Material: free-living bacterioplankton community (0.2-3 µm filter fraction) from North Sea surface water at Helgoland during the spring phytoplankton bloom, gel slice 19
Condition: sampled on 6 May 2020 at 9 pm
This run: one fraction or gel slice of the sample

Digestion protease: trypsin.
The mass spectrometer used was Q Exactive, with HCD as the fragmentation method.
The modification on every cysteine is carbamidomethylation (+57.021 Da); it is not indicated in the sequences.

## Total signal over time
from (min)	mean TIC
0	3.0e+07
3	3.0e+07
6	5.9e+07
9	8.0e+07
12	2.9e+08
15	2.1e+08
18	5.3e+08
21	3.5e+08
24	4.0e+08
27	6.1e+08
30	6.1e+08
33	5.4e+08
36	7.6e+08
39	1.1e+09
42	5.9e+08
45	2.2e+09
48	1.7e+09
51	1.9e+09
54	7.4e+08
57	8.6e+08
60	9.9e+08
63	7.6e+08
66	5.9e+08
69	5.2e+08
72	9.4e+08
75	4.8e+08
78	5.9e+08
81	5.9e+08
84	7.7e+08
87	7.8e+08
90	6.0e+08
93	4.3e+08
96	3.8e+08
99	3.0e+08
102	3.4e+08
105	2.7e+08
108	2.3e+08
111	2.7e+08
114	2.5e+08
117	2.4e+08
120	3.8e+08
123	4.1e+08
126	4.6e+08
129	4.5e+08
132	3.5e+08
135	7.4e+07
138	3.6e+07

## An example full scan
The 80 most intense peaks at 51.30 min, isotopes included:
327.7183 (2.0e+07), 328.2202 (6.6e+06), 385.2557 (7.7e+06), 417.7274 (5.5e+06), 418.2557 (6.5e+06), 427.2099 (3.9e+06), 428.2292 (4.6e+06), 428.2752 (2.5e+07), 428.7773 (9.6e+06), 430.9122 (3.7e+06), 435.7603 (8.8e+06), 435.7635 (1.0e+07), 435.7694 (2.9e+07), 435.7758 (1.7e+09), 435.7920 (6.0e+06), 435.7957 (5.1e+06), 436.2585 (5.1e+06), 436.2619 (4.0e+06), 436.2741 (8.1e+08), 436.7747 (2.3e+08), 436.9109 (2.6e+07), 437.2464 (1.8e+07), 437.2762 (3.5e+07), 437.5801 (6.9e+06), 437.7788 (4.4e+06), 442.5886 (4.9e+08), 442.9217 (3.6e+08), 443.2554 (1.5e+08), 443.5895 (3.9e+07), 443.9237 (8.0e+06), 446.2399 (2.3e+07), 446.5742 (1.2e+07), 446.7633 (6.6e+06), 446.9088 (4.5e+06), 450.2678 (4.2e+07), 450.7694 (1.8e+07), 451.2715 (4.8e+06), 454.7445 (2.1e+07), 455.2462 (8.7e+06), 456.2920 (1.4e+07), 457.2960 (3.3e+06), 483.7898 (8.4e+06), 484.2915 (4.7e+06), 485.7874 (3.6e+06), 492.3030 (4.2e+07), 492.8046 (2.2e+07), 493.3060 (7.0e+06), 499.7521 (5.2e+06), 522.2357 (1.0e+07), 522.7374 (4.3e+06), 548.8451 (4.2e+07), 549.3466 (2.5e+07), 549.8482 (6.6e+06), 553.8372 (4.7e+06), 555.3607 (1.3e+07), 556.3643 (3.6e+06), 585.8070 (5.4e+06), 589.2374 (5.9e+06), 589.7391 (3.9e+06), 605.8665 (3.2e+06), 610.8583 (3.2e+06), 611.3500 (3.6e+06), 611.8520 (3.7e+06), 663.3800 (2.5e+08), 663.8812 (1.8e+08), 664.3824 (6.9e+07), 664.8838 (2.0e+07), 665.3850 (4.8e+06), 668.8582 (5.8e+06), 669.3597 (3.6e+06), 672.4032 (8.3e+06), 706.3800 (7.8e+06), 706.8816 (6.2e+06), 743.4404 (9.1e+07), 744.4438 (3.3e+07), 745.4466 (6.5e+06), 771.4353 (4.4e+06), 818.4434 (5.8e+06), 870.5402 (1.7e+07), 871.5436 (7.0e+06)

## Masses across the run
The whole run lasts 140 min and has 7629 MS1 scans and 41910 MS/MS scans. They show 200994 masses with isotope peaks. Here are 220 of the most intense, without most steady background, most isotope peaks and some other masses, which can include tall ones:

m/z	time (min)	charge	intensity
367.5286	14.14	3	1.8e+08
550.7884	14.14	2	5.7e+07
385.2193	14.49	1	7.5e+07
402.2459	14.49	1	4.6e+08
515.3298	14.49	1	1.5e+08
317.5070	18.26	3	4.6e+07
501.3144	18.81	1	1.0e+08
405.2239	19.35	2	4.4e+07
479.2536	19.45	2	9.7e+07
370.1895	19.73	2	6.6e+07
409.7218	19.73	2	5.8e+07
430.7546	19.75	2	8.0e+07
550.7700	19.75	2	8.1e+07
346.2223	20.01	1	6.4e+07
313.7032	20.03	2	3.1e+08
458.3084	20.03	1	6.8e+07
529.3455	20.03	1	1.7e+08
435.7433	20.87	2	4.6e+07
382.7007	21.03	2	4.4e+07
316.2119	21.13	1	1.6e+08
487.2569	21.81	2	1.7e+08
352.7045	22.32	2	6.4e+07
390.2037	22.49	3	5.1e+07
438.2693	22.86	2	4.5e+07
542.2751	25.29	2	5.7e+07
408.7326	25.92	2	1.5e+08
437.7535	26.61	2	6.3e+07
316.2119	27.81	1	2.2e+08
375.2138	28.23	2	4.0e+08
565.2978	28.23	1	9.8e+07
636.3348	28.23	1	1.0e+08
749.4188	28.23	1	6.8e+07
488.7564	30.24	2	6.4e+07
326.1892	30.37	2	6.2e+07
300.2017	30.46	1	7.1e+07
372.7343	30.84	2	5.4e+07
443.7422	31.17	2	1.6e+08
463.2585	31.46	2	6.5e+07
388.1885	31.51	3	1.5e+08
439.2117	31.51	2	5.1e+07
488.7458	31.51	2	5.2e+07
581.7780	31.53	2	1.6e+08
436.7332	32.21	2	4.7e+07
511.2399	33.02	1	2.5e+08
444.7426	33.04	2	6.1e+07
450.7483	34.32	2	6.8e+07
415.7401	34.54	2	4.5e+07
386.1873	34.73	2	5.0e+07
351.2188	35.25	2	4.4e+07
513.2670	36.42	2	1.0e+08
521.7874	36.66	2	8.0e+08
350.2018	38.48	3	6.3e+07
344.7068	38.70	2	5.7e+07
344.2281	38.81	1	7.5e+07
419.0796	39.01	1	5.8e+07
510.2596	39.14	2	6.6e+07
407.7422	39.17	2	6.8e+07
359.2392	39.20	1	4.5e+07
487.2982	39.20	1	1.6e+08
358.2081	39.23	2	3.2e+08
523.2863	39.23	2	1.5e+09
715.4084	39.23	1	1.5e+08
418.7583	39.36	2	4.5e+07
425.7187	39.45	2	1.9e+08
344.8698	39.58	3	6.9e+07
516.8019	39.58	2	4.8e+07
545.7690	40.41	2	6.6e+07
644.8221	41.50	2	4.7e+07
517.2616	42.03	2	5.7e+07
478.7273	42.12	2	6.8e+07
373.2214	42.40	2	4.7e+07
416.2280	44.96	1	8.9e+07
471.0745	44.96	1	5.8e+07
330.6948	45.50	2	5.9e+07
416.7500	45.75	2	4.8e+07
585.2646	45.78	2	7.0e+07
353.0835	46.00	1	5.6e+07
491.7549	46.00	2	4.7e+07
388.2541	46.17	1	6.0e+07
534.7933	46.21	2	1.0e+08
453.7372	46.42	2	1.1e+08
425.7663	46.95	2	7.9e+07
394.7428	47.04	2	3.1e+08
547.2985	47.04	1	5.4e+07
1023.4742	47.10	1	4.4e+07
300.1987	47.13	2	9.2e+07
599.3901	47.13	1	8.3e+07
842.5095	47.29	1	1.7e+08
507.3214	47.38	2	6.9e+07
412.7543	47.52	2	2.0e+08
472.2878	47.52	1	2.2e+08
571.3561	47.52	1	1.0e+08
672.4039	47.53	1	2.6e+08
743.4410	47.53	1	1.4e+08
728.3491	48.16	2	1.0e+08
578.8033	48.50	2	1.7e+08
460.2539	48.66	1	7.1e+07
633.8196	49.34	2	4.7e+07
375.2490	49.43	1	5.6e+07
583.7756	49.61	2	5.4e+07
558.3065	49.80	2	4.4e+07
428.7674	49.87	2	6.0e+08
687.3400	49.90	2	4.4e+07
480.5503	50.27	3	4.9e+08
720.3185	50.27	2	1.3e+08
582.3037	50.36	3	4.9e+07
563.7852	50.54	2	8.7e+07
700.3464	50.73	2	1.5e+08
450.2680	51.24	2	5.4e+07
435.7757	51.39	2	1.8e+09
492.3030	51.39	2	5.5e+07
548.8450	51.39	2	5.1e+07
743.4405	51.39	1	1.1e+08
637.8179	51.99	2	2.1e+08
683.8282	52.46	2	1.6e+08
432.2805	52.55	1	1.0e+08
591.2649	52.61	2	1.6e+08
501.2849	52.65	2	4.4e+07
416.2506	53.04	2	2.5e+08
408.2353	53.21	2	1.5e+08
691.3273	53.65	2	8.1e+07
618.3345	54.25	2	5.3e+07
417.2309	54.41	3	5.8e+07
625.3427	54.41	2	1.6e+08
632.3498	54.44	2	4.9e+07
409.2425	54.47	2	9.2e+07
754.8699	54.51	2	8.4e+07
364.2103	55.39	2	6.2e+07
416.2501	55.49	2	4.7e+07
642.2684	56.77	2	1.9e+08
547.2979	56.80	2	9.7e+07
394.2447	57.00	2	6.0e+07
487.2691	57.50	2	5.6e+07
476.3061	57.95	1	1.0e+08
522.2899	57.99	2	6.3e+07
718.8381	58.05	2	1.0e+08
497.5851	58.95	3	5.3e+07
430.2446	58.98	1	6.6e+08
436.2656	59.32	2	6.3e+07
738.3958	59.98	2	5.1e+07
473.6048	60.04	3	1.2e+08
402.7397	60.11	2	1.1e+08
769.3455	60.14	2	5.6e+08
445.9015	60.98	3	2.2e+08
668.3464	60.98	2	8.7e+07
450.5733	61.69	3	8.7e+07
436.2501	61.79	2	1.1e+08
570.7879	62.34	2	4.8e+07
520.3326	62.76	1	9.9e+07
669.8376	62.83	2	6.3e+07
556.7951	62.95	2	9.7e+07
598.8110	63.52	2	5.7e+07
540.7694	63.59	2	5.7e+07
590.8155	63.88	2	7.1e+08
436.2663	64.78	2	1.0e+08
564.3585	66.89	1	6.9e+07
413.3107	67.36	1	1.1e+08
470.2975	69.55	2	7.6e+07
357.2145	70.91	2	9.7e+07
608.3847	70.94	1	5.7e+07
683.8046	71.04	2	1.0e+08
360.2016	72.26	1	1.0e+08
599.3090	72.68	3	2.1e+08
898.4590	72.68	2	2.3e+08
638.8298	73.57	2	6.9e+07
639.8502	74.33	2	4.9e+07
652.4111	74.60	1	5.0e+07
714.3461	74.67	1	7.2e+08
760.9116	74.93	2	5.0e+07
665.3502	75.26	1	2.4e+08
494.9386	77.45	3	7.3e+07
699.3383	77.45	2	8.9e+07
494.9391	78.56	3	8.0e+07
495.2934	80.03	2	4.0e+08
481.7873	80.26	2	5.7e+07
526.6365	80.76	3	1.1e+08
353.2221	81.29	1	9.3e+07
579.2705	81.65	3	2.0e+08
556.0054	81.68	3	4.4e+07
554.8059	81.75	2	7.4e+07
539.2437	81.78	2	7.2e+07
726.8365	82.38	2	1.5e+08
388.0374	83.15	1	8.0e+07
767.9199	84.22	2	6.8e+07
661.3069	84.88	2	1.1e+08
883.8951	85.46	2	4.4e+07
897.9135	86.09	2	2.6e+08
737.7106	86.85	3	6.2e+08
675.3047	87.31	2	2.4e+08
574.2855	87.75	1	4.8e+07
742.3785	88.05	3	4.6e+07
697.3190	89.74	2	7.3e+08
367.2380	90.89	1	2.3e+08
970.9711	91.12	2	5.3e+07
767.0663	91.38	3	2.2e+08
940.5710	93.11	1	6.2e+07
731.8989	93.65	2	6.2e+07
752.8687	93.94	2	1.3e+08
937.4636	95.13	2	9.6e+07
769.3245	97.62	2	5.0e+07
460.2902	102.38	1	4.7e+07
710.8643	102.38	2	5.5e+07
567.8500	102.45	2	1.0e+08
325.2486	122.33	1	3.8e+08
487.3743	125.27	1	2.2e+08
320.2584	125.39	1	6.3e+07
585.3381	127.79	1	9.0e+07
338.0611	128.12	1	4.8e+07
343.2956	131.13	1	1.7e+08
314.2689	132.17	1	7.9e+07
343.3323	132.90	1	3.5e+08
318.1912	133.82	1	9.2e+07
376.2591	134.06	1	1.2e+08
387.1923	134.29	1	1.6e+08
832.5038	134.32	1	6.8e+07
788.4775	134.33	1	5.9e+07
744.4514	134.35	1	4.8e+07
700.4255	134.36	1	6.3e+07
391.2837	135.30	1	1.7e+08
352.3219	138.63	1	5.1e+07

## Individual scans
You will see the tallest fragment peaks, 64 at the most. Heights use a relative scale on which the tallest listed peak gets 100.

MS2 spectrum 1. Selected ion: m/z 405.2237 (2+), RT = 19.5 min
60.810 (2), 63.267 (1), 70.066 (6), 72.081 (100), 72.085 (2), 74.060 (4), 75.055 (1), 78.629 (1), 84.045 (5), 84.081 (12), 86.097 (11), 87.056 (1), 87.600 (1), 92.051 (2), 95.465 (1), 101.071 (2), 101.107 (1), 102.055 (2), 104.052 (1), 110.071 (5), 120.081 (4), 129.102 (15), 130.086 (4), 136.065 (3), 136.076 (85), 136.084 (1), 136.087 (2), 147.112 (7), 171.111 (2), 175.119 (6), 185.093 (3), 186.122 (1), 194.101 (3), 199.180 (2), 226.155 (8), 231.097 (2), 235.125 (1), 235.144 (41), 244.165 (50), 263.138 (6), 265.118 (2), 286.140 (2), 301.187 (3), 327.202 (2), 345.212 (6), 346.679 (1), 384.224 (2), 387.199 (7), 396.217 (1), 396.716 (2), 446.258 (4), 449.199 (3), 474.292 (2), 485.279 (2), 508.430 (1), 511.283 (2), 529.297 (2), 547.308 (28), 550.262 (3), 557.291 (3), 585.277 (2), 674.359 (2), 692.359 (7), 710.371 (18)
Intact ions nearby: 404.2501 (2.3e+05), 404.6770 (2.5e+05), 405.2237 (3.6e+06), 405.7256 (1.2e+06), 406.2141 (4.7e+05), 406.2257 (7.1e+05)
What each peak is: y1 147.112, y2 244.165, y3 345.212, y4 446.258, y5 547.308, y6 710.371, b2 263.138, y1-H2O 129.102, y1-NH3 130.086, y2-H2O 226.155, y3-H2O 327.202, y5-H2O 529.297, y6-H2O 692.359, y6-H2O^2+ 346.679, a2 235.144, precursor-H2O^2+ 396.217, int. YT 265.118, immonium P 70.066, immonium V 72.081, immonium T 74.060, immonium K-NH3 84.081, immonium K 101.107, immonium Y 136.076
Plausible peptides:
1) VYTTTPK: near certain

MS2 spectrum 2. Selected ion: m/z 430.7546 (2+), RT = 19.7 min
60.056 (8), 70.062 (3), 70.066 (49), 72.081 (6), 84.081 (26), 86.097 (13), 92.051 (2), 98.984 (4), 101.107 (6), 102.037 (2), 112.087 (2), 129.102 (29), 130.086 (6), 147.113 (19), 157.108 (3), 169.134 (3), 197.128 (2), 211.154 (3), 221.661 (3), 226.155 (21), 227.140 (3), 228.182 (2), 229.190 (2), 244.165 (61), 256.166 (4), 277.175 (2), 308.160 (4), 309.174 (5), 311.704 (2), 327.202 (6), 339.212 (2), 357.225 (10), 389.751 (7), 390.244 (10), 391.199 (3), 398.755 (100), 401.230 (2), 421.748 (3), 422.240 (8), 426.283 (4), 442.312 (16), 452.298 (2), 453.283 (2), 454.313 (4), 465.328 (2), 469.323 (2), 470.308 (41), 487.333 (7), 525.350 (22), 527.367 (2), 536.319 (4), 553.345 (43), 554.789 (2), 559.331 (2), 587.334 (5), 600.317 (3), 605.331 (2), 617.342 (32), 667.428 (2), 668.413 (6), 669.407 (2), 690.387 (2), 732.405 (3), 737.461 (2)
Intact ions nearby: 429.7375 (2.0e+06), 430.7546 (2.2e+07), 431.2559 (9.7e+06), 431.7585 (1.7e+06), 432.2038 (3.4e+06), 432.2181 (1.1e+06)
What each peak is: y1 147.113, y2 244.165, y3 391.199, y5 605.331, b3 357.225, b4 470.308, b5 617.342, b5^2+ 309.174, y1-H2O 129.102, y1-NH3 130.086, y2-H2O 226.155, y2-NH3 227.140, y3-CH4SO 327.202, b3-H2O 339.212, b4-H2O 452.298, b4-NH3 453.283, b5-CH4SO 553.345, b5-NH3 600.317, a2 228.182, a4 442.312, precursor-CH4SO^2+ 398.755, precursor-H2O^2+ 421.748, precursor-NH3^2+ 422.240, immonium P 70.066, immonium V 72.081, immonium K-NH3 84.081, immonium L/I 86.097, immonium K 101.107, immonium R-NH3 112.087
Plausible peptides:
1) RVTIM(ox)PK: near certain

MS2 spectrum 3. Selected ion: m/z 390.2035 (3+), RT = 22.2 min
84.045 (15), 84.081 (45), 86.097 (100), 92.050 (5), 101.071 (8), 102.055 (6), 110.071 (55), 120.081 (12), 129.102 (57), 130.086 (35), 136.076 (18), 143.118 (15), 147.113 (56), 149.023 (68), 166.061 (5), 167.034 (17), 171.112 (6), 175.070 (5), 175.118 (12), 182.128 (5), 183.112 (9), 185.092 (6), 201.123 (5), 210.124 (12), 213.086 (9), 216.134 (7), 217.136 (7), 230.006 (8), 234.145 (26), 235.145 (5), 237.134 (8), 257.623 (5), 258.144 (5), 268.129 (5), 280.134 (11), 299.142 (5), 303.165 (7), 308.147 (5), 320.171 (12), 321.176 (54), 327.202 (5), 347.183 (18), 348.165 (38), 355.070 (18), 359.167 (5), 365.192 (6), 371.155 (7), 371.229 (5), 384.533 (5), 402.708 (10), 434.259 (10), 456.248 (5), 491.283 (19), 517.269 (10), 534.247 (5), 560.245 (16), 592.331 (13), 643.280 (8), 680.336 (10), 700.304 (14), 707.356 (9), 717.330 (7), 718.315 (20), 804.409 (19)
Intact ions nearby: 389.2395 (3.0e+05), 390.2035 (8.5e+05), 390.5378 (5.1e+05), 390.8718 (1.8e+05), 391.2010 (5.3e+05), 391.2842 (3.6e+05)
What each peak is: y1 147.113, y2 234.145, y3 321.176, y4 434.259, y5 491.283, y6 592.331, y7 707.356, y8 804.409, y8^2+ 402.708, b3 365.192, y1-H2O 129.102, y1-NH3 130.086, y2-H2O 216.134, y3-H2O 303.165, b2-H2O 210.124, b3-H2O 347.183, b3-NH3 348.165, b5-NH3 560.245, b5-H2O^2+ 280.134, b7-H2O 717.330, b7-NH3 718.315, b7-H2O^2+ 359.167, a1 101.071, int. GI-CO 143.118, int. GI 171.112, int. SS 175.070, int. IS-H2O 183.112, int. PD-CO 185.092, int. IS 201.123, int. PD 213.086, int. VH 237.134, int. GIS 258.144, int. PDTG 371.155, immonium Q-NH3 84.045, immonium K-NH3 84.081, immonium L/I 86.097, immonium H 110.071
Plausible peptides:
1) QVHPDTGISSK: near certain

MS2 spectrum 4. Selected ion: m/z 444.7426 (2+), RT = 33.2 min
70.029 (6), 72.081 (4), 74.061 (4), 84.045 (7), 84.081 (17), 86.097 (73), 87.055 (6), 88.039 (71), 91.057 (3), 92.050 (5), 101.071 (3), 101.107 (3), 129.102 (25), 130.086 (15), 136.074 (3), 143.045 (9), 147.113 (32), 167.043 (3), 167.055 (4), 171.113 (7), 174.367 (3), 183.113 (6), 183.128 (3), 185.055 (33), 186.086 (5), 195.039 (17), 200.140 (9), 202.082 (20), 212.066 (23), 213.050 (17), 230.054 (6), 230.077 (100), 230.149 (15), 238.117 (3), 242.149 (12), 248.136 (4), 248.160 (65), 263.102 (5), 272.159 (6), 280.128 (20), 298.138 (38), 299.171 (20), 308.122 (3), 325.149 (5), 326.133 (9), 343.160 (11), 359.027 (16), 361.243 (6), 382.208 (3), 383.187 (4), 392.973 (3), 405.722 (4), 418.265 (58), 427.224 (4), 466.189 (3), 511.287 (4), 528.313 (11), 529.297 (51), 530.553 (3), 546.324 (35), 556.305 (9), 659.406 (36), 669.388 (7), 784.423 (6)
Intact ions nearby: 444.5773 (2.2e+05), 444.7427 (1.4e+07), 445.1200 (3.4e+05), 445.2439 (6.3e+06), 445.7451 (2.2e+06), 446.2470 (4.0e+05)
What each peak is: y1 147.113, y2 248.160, y3 361.243, y4 418.265, y5 546.324, y6 659.406, b2 230.077, b3 343.160, y1-H2O 129.102, y1-NH3 130.086, y2-H2O 230.149, y5-H2O 528.313, y5-NH3 529.297, b2-H2O 212.066, b2-NH3 213.050, b3-H2O 325.149, b3-NH3 326.133, a1 88.039, a2 202.082, int. GI 171.113, int. QG 186.086, int. IQ 242.149, int. GIT 272.159, int. IQG 299.171, immonium T 74.061, immonium Q-NH3 84.045, immonium K-NH3 84.081, immonium L/I 86.097, immonium N 87.055, immonium Q 101.071, immonium K 101.107
Plausible peptides:
1) DNIQGITK: near certain

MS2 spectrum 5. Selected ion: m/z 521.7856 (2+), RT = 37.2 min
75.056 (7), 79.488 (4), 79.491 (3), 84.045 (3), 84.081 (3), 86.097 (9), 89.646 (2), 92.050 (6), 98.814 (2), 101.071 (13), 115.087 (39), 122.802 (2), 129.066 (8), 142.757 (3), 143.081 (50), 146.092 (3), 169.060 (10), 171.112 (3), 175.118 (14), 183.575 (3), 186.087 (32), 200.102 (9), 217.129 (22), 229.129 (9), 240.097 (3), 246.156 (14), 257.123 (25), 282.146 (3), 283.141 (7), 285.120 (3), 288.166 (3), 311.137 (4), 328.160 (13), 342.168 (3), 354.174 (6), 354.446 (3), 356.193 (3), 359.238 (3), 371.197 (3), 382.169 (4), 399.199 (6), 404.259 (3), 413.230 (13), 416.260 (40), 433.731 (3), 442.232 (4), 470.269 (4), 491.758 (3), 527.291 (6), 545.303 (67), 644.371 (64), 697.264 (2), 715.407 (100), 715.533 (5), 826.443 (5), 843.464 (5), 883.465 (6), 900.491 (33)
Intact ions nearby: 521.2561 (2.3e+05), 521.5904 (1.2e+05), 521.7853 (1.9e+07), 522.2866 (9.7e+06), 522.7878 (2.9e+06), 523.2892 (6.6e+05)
What each peak is: y1 175.118, y2 246.156, y3 359.238, y4 416.260, y5 545.303, y6 644.371, y7 715.407, y8 843.464, y9 900.491, b2 143.081, b3 200.102, b4 328.160, b5 399.199, y2-NH3 229.129, y5-H2O 527.291, y8-NH3 826.443, y8-H2O^2+ 413.230, y9-NH3 883.465, y9-NH3^2+ 442.232, b4-NH3 311.137, b5-NH3 382.169, a2 115.087, int. AG 129.066, int. AV 171.112, int. GQ 186.087, int. AGQ 257.123, int. GQAV 356.193, immonium E-H2O 84.045, immonium L/I 86.097, immonium Q 101.071
Plausible peptides:
1) AAGQAVEGIAR: near certain

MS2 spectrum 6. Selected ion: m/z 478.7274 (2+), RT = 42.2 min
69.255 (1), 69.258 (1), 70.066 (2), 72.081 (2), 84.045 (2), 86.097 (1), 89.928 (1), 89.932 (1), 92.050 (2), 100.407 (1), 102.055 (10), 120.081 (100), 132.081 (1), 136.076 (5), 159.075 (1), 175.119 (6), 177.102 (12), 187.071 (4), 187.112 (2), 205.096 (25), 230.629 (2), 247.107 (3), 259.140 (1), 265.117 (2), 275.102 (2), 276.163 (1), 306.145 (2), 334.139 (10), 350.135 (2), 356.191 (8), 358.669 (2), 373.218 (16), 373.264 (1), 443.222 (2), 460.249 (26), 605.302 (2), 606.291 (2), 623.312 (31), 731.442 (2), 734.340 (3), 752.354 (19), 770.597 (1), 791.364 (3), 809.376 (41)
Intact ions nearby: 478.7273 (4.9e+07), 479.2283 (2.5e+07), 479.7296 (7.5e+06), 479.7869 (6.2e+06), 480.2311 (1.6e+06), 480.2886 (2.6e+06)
What each peak is: y1 175.119, y2 276.163, y3 373.218, y4 460.249, y4^2+ 230.629, y5 623.312, y6 752.354, y7 809.376, b2 205.096, b3 334.139, y2-NH3 259.140, y3-NH3 356.191, y4-NH3 443.222, y5-H2O 605.302, y5-NH3 606.291, y6-H2O 734.340, y7-H2O 791.364, a2 177.102, a3 306.145, int. GE-CO 159.075, int. GE 187.071, int. GEY 350.135, immonium P 70.066, immonium E-H2O 84.045, immonium E 102.055, immonium F 120.081, immonium Y 136.076
Plausible peptides:
1) FGEYSPTR: near certain

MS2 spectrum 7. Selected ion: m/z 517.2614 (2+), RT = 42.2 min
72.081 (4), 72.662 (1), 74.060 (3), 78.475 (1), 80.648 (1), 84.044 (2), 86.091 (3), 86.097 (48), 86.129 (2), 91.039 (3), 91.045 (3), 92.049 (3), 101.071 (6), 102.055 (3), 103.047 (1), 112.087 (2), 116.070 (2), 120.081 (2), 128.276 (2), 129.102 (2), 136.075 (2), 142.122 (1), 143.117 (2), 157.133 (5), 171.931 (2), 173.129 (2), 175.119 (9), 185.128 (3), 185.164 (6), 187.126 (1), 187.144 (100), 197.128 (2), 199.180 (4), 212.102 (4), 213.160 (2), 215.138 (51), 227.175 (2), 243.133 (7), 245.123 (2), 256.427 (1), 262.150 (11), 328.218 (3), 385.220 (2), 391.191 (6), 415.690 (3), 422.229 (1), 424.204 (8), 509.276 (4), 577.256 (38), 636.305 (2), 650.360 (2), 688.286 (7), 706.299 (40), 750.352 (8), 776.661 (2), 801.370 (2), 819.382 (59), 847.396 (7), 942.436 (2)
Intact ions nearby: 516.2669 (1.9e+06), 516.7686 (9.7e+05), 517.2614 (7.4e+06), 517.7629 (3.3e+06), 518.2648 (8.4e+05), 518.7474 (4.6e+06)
What each peak is: y1 175.119, y2 262.150, y3 391.191, y5 577.256, y6 706.299, y7 819.382, b2 215.138, b3 328.218, y2-NH3 245.123, y6-H2O 688.286, y7-H2O 801.370, b2-H2O 197.128, a1 74.060, a2 187.144, int. LL-CO 199.180, int. LL 227.175, int. LE 243.133, immonium E-H2O 84.044, immonium L/I 86.097, immonium E 102.055, immonium R-NH3 112.087
Plausible peptides:
1) TLLEGEESR: near certain

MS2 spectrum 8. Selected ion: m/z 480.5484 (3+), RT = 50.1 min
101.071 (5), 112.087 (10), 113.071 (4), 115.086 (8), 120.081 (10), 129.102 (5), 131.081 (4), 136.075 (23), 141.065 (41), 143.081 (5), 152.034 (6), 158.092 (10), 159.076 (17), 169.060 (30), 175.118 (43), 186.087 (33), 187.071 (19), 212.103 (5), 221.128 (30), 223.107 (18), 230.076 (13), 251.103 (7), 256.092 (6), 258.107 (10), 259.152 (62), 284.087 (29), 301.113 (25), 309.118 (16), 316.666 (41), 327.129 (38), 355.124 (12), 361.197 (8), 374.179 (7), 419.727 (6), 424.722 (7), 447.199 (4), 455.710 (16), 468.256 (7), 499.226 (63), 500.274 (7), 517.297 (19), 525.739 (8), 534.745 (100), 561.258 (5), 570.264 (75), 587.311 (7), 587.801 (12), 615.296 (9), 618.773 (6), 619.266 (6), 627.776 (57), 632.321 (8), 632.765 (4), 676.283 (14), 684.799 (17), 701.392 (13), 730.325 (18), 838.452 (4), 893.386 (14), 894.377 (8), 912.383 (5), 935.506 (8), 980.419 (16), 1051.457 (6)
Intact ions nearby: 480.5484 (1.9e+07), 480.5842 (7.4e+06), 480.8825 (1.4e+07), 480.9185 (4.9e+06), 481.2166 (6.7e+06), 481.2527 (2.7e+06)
What each peak is: y1 175.118, y3 517.297, y3^2+ 259.152, y4 632.321, y4^2+ 316.666, y5^2+ 374.179, y6^2+ 455.710, y7^2+ 499.226, y8^2+ 534.745, y9^2+ 570.264, y10^2+ 627.776, y11^2+ 684.799, b2 186.087, b3 301.113, y3-NH3 500.274, y4-NH3 615.296, y5-NH3 730.325, y6-NH3 893.386, y6-NH3^2+ 447.199, y7-NH3 980.419, y8-NH3 1051.457, y8-H2O^2+ 525.739, y9-H2O^2+ 561.258, y10-H2O^2+ 618.773, y10-NH3^2+ 619.266, y11-NH3^2+ 676.283, b2-NH3 169.060, b3-NH3 284.087, b4-NH3 355.124, a2 158.092, int. AA-CO 115.086, int. AS-CO 131.081, int. AS-H2O 141.065, int. AA 143.081, int. AS 159.076, int. DA 187.071, int. SY-CO 223.107, int. ND 230.076, int. SY 251.103, int. DAA 258.107, immonium R-NH3 112.087, immonium Y 136.075
Plausible peptides:
1) ANDAASYDDWRR: near certain

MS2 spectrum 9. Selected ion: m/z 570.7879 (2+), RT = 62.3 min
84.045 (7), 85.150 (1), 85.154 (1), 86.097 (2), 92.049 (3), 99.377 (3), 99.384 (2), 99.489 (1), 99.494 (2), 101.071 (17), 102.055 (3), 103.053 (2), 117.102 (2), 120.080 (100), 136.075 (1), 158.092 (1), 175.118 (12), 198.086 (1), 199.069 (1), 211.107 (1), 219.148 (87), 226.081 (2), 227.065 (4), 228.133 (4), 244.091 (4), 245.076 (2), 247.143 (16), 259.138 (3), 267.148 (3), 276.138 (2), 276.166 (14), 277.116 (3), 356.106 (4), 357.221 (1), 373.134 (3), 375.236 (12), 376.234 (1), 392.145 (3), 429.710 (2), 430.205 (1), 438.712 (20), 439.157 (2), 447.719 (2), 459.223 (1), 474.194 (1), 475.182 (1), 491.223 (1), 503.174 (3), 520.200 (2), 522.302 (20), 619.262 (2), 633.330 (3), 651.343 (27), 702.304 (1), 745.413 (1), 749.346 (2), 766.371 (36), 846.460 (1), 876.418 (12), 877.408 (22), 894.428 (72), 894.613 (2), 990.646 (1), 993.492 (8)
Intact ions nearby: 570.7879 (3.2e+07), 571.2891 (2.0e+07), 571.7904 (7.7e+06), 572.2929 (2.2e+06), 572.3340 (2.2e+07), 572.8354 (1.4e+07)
What each peak is: y1 175.118, y2 276.166, y3 375.236, y4 522.302, y5 651.343, y6 766.371, y7 894.428, y7^2+ 447.719, y8 993.492, b2 247.143, y1-NH3 158.092, y2-NH3 259.138, y3-H2O 357.221, y5-H2O 633.330, y6-NH3 749.346, y7-H2O 876.418, y7-NH3 877.408, y7-H2O^2+ 438.712, a2 219.148, int. DE-H2O 227.065, int. VQ 228.133, int. QD 244.091, int. DE 245.076, int. EF 277.116, int. QDE 373.134, int. DEF 392.145, int. QDEF 520.200, immonium E-H2O 84.045, immonium Q 101.071, immonium E 102.055, immonium F 120.080
Plausible peptides:
1) FVQDEFVTR: near certain

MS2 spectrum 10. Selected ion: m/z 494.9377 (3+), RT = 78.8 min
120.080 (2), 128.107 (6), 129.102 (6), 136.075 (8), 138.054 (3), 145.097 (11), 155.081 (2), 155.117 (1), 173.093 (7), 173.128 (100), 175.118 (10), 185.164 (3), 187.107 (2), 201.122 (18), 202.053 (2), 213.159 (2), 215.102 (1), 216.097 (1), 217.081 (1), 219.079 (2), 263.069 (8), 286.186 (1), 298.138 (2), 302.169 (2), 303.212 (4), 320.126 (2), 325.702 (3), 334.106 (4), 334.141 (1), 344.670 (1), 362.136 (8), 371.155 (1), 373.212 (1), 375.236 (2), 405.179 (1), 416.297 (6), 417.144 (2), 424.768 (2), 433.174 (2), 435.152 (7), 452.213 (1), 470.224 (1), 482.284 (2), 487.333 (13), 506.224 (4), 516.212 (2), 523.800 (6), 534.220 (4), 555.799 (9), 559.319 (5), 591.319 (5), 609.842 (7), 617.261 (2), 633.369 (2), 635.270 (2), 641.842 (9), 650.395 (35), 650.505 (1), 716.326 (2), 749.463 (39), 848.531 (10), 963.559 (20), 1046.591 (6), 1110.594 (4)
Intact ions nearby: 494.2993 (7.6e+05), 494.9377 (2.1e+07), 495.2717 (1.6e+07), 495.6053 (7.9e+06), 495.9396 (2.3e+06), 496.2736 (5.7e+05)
What each peak is: y1 175.118, y2 303.212, y3 416.297, y4 487.333, y5 650.395, y5^2+ 325.702, y6 749.463, y6^2+ 375.236, y7 848.531, y7^2+ 424.768, y8 963.559, y8^2+ 482.284, y9 1110.594, y9^2+ 555.799, y10^2+ 591.319, y11^2+ 641.842, b2 201.122, b3 302.169, b6 635.270, y2-NH3 286.186, y5-NH3 633.369, y9-CH4SO 1046.591, y9-CH4SO^2+ 523.800, y10-CH4SO^2+ 559.319, y11-CH4SO^2+ 609.842, b6-H2O 617.261, b7-H2O 716.326, a2 173.128, int. TA-CO 145.097, int. TA-H2O 155.081, int. TA 173.093, int. DV-CO 187.107, int. DV 215.102, int. AM(ox) 219.079, int. M(ox)D 263.069, int. TAM(ox) 320.126, int. AM(ox)D 334.106, int. M(ox)DV 362.136, int. AM(ox)DV 433.174, int. TAM(ox)D 435.152, immonium Y 136.075
Plausible peptides:
1) TVTAM(ox)DVVYALKR: near certain

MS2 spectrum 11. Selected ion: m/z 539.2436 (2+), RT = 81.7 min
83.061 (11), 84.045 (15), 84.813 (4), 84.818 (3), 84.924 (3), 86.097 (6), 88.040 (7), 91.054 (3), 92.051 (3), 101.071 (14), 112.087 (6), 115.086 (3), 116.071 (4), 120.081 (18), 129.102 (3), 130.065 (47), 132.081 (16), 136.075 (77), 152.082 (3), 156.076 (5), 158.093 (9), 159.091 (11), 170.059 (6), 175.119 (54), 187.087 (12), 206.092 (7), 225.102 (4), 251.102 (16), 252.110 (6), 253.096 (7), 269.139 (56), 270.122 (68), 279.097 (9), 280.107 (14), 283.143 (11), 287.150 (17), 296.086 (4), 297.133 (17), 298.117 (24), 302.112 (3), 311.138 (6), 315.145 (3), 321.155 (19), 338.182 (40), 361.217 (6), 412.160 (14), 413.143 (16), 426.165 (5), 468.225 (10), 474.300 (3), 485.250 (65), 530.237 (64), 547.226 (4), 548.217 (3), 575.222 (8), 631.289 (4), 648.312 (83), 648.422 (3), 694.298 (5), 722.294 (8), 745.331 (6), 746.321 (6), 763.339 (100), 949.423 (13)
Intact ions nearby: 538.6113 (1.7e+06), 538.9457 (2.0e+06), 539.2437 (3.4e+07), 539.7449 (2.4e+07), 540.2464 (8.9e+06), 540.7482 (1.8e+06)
What each peak is: y1 175.119, y2 338.182, y3 485.250, y4 648.312, y5 763.339, y6 949.423, b2 315.145, y1-NH3 158.093, y2-NH3 321.155, y3-NH3 468.225, y4-NH3 631.289, y5-H2O 745.331, b2-H2O 297.133, b2-NH3 298.117, b3-H2O 412.160, b3-NH3 413.143, b4-H2O 575.222, b5-H2O 722.294, a1 101.071, a2 287.150, precursor-H2O^2+ 530.237, int. DY-CO 251.102, int. DY 279.097, int. YF-CO 283.143, int. WD 302.112, int. YF 311.138, int. DYF 426.165, immonium Q-NH3 84.045, immonium D 88.040, immonium R-NH3 112.087, immonium F 120.081, immonium Y 136.075, immonium W 159.091
Plausible peptides:
1) QWDYFYR: near certain

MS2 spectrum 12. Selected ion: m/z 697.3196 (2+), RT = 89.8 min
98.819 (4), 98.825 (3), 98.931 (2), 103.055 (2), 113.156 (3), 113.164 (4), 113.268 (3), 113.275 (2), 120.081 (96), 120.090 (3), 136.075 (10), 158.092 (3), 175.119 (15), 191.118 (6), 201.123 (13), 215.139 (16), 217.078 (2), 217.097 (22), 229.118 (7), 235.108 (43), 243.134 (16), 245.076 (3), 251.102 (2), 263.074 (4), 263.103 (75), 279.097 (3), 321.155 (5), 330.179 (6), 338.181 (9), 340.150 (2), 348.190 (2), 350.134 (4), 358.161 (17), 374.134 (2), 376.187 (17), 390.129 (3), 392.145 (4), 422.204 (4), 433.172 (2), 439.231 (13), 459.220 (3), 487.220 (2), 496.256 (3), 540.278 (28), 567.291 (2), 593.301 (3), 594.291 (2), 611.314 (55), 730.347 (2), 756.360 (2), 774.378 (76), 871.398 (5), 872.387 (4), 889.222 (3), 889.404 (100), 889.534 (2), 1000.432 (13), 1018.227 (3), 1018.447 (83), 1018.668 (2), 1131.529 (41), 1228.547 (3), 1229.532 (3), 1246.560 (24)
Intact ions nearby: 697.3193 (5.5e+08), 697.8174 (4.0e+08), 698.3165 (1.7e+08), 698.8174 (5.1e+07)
What each peak is: y1 175.119, y2 338.181, y3 439.231, y4 540.278, y5 611.314, y6 774.378, y7 889.404, y8 1018.447, y9 1131.529, y10 1246.560, b2 263.103, b3 376.187, y1-NH3 158.092, y2-NH3 321.155, y3-NH3 422.204, y5-H2O 593.301, y5-NH3 594.291, y6-H2O 756.360, y7-H2O 871.398, y8-H2O 1000.432, y10-H2O 1228.547, y10-NH3 1229.532, b4-H2O 487.220, a2 235.108, a3 348.190, int. DL-CO 201.123, int. LE-CO 215.139, int. DL 229.118, int. LE 243.134, int. ED 245.076, int. DY-CO 251.102, int. DY 279.097, int. DLE-H2O 340.150, int. DYA 350.134, int. DLE 358.161, immonium F 120.081, immonium Y 136.075
Plausible peptides:
1) FDLEDYATTYR: near certain

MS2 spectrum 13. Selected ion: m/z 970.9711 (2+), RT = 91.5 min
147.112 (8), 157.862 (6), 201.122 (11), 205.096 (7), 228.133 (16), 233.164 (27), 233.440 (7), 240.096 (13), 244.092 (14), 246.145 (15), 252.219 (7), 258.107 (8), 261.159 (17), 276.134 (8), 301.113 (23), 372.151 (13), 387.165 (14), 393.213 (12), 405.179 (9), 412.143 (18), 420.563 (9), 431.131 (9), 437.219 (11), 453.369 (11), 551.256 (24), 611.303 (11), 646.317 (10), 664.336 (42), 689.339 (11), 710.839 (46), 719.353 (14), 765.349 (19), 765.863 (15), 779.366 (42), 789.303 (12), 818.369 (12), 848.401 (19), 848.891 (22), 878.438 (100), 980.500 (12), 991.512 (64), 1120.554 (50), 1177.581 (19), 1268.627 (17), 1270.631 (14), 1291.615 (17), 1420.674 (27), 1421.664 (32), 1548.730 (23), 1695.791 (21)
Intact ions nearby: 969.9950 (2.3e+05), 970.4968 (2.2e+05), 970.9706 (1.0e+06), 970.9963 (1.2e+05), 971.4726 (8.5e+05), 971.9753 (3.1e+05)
What each peak is: y2 246.145, y3 393.213, b4 437.219, b5 551.256, b6 664.336, b7 779.366, b8 878.438, b9 991.512, b10 1120.554, b11 1177.581, b12 1291.615, b12^2+ 646.317, b13 1420.674, b13^2+ 710.839, b14 1548.730, b15 1695.791, b15^2+ 848.401, y2-H2O 228.133, b14-H2O^2+ 765.863, int. FI-CO 233.164, int. EQ-H2O 240.096, int. NE 244.092, int. EQ 258.107, int. FI 261.159, int. QF 276.134, int. EGN 301.113, int. NEQ 372.151, int. EQF-H2O 387.165, int. EQF 405.179
Plausible peptides:
1) LGEHNIDVLEGNEQFIN: near certain

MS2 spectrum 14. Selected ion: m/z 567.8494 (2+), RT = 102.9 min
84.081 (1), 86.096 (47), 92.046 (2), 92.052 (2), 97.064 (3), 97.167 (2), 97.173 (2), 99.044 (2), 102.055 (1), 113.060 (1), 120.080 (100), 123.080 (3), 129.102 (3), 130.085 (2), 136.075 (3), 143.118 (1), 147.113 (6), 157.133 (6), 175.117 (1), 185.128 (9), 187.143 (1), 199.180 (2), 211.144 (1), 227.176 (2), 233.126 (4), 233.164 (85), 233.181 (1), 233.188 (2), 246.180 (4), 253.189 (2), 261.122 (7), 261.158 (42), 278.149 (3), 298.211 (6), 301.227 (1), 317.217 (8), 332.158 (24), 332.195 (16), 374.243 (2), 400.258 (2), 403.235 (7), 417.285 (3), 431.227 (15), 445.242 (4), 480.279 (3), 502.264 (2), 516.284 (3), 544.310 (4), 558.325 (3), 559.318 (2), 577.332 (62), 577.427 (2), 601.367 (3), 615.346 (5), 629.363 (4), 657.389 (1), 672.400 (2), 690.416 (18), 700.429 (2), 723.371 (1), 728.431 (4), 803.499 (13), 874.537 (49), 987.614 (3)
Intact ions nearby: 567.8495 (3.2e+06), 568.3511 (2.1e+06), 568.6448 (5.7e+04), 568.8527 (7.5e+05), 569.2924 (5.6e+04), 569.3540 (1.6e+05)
What each peak is: y1 147.113, y2 246.180, y3 317.217, y4 480.279, y5 577.332, y6 690.416, y7 803.499, y8 874.537, y9 987.614, b2 261.158, b3 332.195, y1-H2O 129.102, y1-NH3 130.085, a2 233.164, int. LA-CO 157.133, int. LA 185.128, int. LL-CO 199.180, int. LP 211.144, int. LL 227.176, int. PY-CO 233.126, int. PY 261.122, int. LAL 298.211, int. PYA 332.158, int. PYAV 431.227, int. LPYA 445.242, immonium K-NH3 84.081, immonium L/I 86.096, immonium F 120.080, immonium Y 136.075
Plausible peptides:
1) FLALLPYAVK: near certain

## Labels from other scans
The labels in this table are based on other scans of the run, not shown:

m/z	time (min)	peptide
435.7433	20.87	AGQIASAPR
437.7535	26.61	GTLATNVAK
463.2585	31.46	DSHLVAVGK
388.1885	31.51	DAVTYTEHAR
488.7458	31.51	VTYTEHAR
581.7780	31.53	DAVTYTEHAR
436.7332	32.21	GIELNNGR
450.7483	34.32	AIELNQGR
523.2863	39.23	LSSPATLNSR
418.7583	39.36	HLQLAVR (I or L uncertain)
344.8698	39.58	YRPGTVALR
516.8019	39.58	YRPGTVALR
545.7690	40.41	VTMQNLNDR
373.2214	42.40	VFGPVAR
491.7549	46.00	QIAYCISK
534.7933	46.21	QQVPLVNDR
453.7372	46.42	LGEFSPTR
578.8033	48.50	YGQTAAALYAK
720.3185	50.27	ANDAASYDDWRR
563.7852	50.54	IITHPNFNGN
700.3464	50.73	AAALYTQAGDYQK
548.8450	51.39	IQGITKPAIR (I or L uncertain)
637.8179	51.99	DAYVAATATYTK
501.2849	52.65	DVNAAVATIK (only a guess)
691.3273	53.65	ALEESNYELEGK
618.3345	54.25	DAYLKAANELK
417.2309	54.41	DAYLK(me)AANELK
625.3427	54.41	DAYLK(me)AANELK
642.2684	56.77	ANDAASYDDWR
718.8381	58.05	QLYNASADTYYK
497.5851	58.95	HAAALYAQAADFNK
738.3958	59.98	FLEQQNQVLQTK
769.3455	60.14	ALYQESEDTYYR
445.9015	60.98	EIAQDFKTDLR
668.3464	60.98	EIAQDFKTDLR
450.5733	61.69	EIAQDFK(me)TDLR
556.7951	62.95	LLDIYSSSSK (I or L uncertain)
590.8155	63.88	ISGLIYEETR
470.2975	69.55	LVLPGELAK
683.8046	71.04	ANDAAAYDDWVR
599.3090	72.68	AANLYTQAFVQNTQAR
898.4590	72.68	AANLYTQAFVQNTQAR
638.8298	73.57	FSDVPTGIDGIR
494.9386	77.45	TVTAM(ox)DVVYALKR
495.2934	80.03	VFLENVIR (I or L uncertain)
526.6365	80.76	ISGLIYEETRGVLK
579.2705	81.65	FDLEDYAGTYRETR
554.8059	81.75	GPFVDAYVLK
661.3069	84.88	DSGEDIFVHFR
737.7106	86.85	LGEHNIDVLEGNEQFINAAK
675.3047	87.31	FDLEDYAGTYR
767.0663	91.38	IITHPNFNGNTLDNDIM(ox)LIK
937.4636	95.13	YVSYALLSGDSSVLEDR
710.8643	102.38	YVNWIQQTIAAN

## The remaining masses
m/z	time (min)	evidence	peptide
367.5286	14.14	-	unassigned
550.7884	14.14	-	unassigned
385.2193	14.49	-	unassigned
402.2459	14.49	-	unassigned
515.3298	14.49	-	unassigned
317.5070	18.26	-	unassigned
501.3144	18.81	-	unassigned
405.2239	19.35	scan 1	VYTTTPK
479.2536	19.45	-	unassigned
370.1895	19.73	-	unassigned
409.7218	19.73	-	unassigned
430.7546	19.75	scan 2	RVTIM(ox)PK
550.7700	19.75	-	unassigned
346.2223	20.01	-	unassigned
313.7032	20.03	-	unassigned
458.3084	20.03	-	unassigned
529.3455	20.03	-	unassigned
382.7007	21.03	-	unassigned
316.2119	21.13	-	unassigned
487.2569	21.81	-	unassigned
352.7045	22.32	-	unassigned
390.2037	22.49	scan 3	QVHPDTGISSK
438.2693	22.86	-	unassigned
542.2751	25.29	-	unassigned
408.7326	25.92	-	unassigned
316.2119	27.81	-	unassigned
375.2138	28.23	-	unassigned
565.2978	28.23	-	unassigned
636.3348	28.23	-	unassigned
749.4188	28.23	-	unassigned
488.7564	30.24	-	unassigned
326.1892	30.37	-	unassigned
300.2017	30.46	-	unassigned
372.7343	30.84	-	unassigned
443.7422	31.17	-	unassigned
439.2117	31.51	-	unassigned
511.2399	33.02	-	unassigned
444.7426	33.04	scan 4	DNIQGITK
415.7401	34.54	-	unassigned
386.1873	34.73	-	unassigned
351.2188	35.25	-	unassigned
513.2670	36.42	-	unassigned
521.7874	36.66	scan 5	AAGQAVEGIAR
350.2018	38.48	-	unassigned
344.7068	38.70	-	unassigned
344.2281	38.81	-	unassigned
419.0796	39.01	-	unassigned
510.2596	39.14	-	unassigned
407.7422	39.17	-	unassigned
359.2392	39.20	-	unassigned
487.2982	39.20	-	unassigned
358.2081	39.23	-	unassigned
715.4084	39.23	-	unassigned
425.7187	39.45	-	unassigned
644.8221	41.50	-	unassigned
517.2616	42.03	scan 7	TLLEGEESR
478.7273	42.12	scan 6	FGEYSPTR
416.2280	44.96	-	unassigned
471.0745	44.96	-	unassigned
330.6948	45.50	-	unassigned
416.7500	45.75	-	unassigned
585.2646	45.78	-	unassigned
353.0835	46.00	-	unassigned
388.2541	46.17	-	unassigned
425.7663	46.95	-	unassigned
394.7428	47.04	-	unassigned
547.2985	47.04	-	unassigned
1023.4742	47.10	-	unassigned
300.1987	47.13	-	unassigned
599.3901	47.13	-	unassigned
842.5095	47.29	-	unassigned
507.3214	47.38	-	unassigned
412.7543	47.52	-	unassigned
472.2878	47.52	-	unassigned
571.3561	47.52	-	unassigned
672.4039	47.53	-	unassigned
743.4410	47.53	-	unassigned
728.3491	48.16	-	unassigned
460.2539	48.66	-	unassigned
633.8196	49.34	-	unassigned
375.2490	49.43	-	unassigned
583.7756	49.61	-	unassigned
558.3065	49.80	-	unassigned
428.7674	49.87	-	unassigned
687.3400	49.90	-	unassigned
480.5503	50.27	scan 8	ANDAASYDDWRR
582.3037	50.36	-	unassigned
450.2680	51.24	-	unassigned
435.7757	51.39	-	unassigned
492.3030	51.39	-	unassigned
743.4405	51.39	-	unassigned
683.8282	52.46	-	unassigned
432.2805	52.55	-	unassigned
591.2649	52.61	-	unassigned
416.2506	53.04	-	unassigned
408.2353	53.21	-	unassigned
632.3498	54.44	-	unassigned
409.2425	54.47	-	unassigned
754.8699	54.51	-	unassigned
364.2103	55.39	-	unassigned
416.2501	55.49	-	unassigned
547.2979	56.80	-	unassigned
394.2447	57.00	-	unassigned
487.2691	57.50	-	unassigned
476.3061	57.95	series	probably an ethoxylated polymer, in a series 44.026 Da apart in neutral mass
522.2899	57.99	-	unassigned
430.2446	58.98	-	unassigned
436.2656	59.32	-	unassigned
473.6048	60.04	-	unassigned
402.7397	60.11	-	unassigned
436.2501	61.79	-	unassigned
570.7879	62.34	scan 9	FVQDEFVTR
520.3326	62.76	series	probably an ethoxylated polymer, in a series 44.026 Da apart in neutral mass
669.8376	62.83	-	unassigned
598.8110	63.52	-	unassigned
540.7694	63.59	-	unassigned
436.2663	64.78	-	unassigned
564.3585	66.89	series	probably an ethoxylated polymer, in a series 44.026 Da apart in neutral mass
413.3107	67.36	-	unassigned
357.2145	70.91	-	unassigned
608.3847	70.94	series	probably an ethoxylated polymer, in a series 44.026 Da apart in neutral mass
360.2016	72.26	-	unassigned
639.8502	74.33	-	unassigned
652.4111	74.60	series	probably an ethoxylated polymer, in a series 44.026 Da apart in neutral mass
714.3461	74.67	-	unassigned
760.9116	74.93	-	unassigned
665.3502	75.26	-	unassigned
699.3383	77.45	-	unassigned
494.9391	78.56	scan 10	TVTAM(ox)DVVYALKR
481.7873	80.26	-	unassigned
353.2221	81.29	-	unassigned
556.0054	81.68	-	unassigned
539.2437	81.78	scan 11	QWDYFYR
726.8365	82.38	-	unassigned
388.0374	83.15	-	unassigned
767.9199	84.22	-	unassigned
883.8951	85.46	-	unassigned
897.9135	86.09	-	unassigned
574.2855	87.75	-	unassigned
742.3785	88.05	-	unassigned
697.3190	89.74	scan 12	FDLEDYATTYR
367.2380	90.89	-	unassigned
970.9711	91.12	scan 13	LGEHNIDVLEGNEQFIN
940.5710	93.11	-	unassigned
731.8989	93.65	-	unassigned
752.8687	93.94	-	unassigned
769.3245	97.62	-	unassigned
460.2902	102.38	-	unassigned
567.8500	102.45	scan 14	FLALLPYAVK
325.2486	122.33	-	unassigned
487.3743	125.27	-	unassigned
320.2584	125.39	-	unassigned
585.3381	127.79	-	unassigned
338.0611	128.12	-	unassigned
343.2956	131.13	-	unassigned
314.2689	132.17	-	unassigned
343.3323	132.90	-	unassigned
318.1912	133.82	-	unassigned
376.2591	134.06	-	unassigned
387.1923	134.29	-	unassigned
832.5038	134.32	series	probably an ethoxylated polymer, in a series 44.026 Da apart in neutral mass
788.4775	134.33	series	probably an ethoxylated polymer, in a series 44.026 Da apart in neutral mass
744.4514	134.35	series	probably an ethoxylated polymer, in a series 44.026 Da apart in neutral mass
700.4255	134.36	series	probably an ethoxylated polymer, in a series 44.026 Da apart in neutral mass
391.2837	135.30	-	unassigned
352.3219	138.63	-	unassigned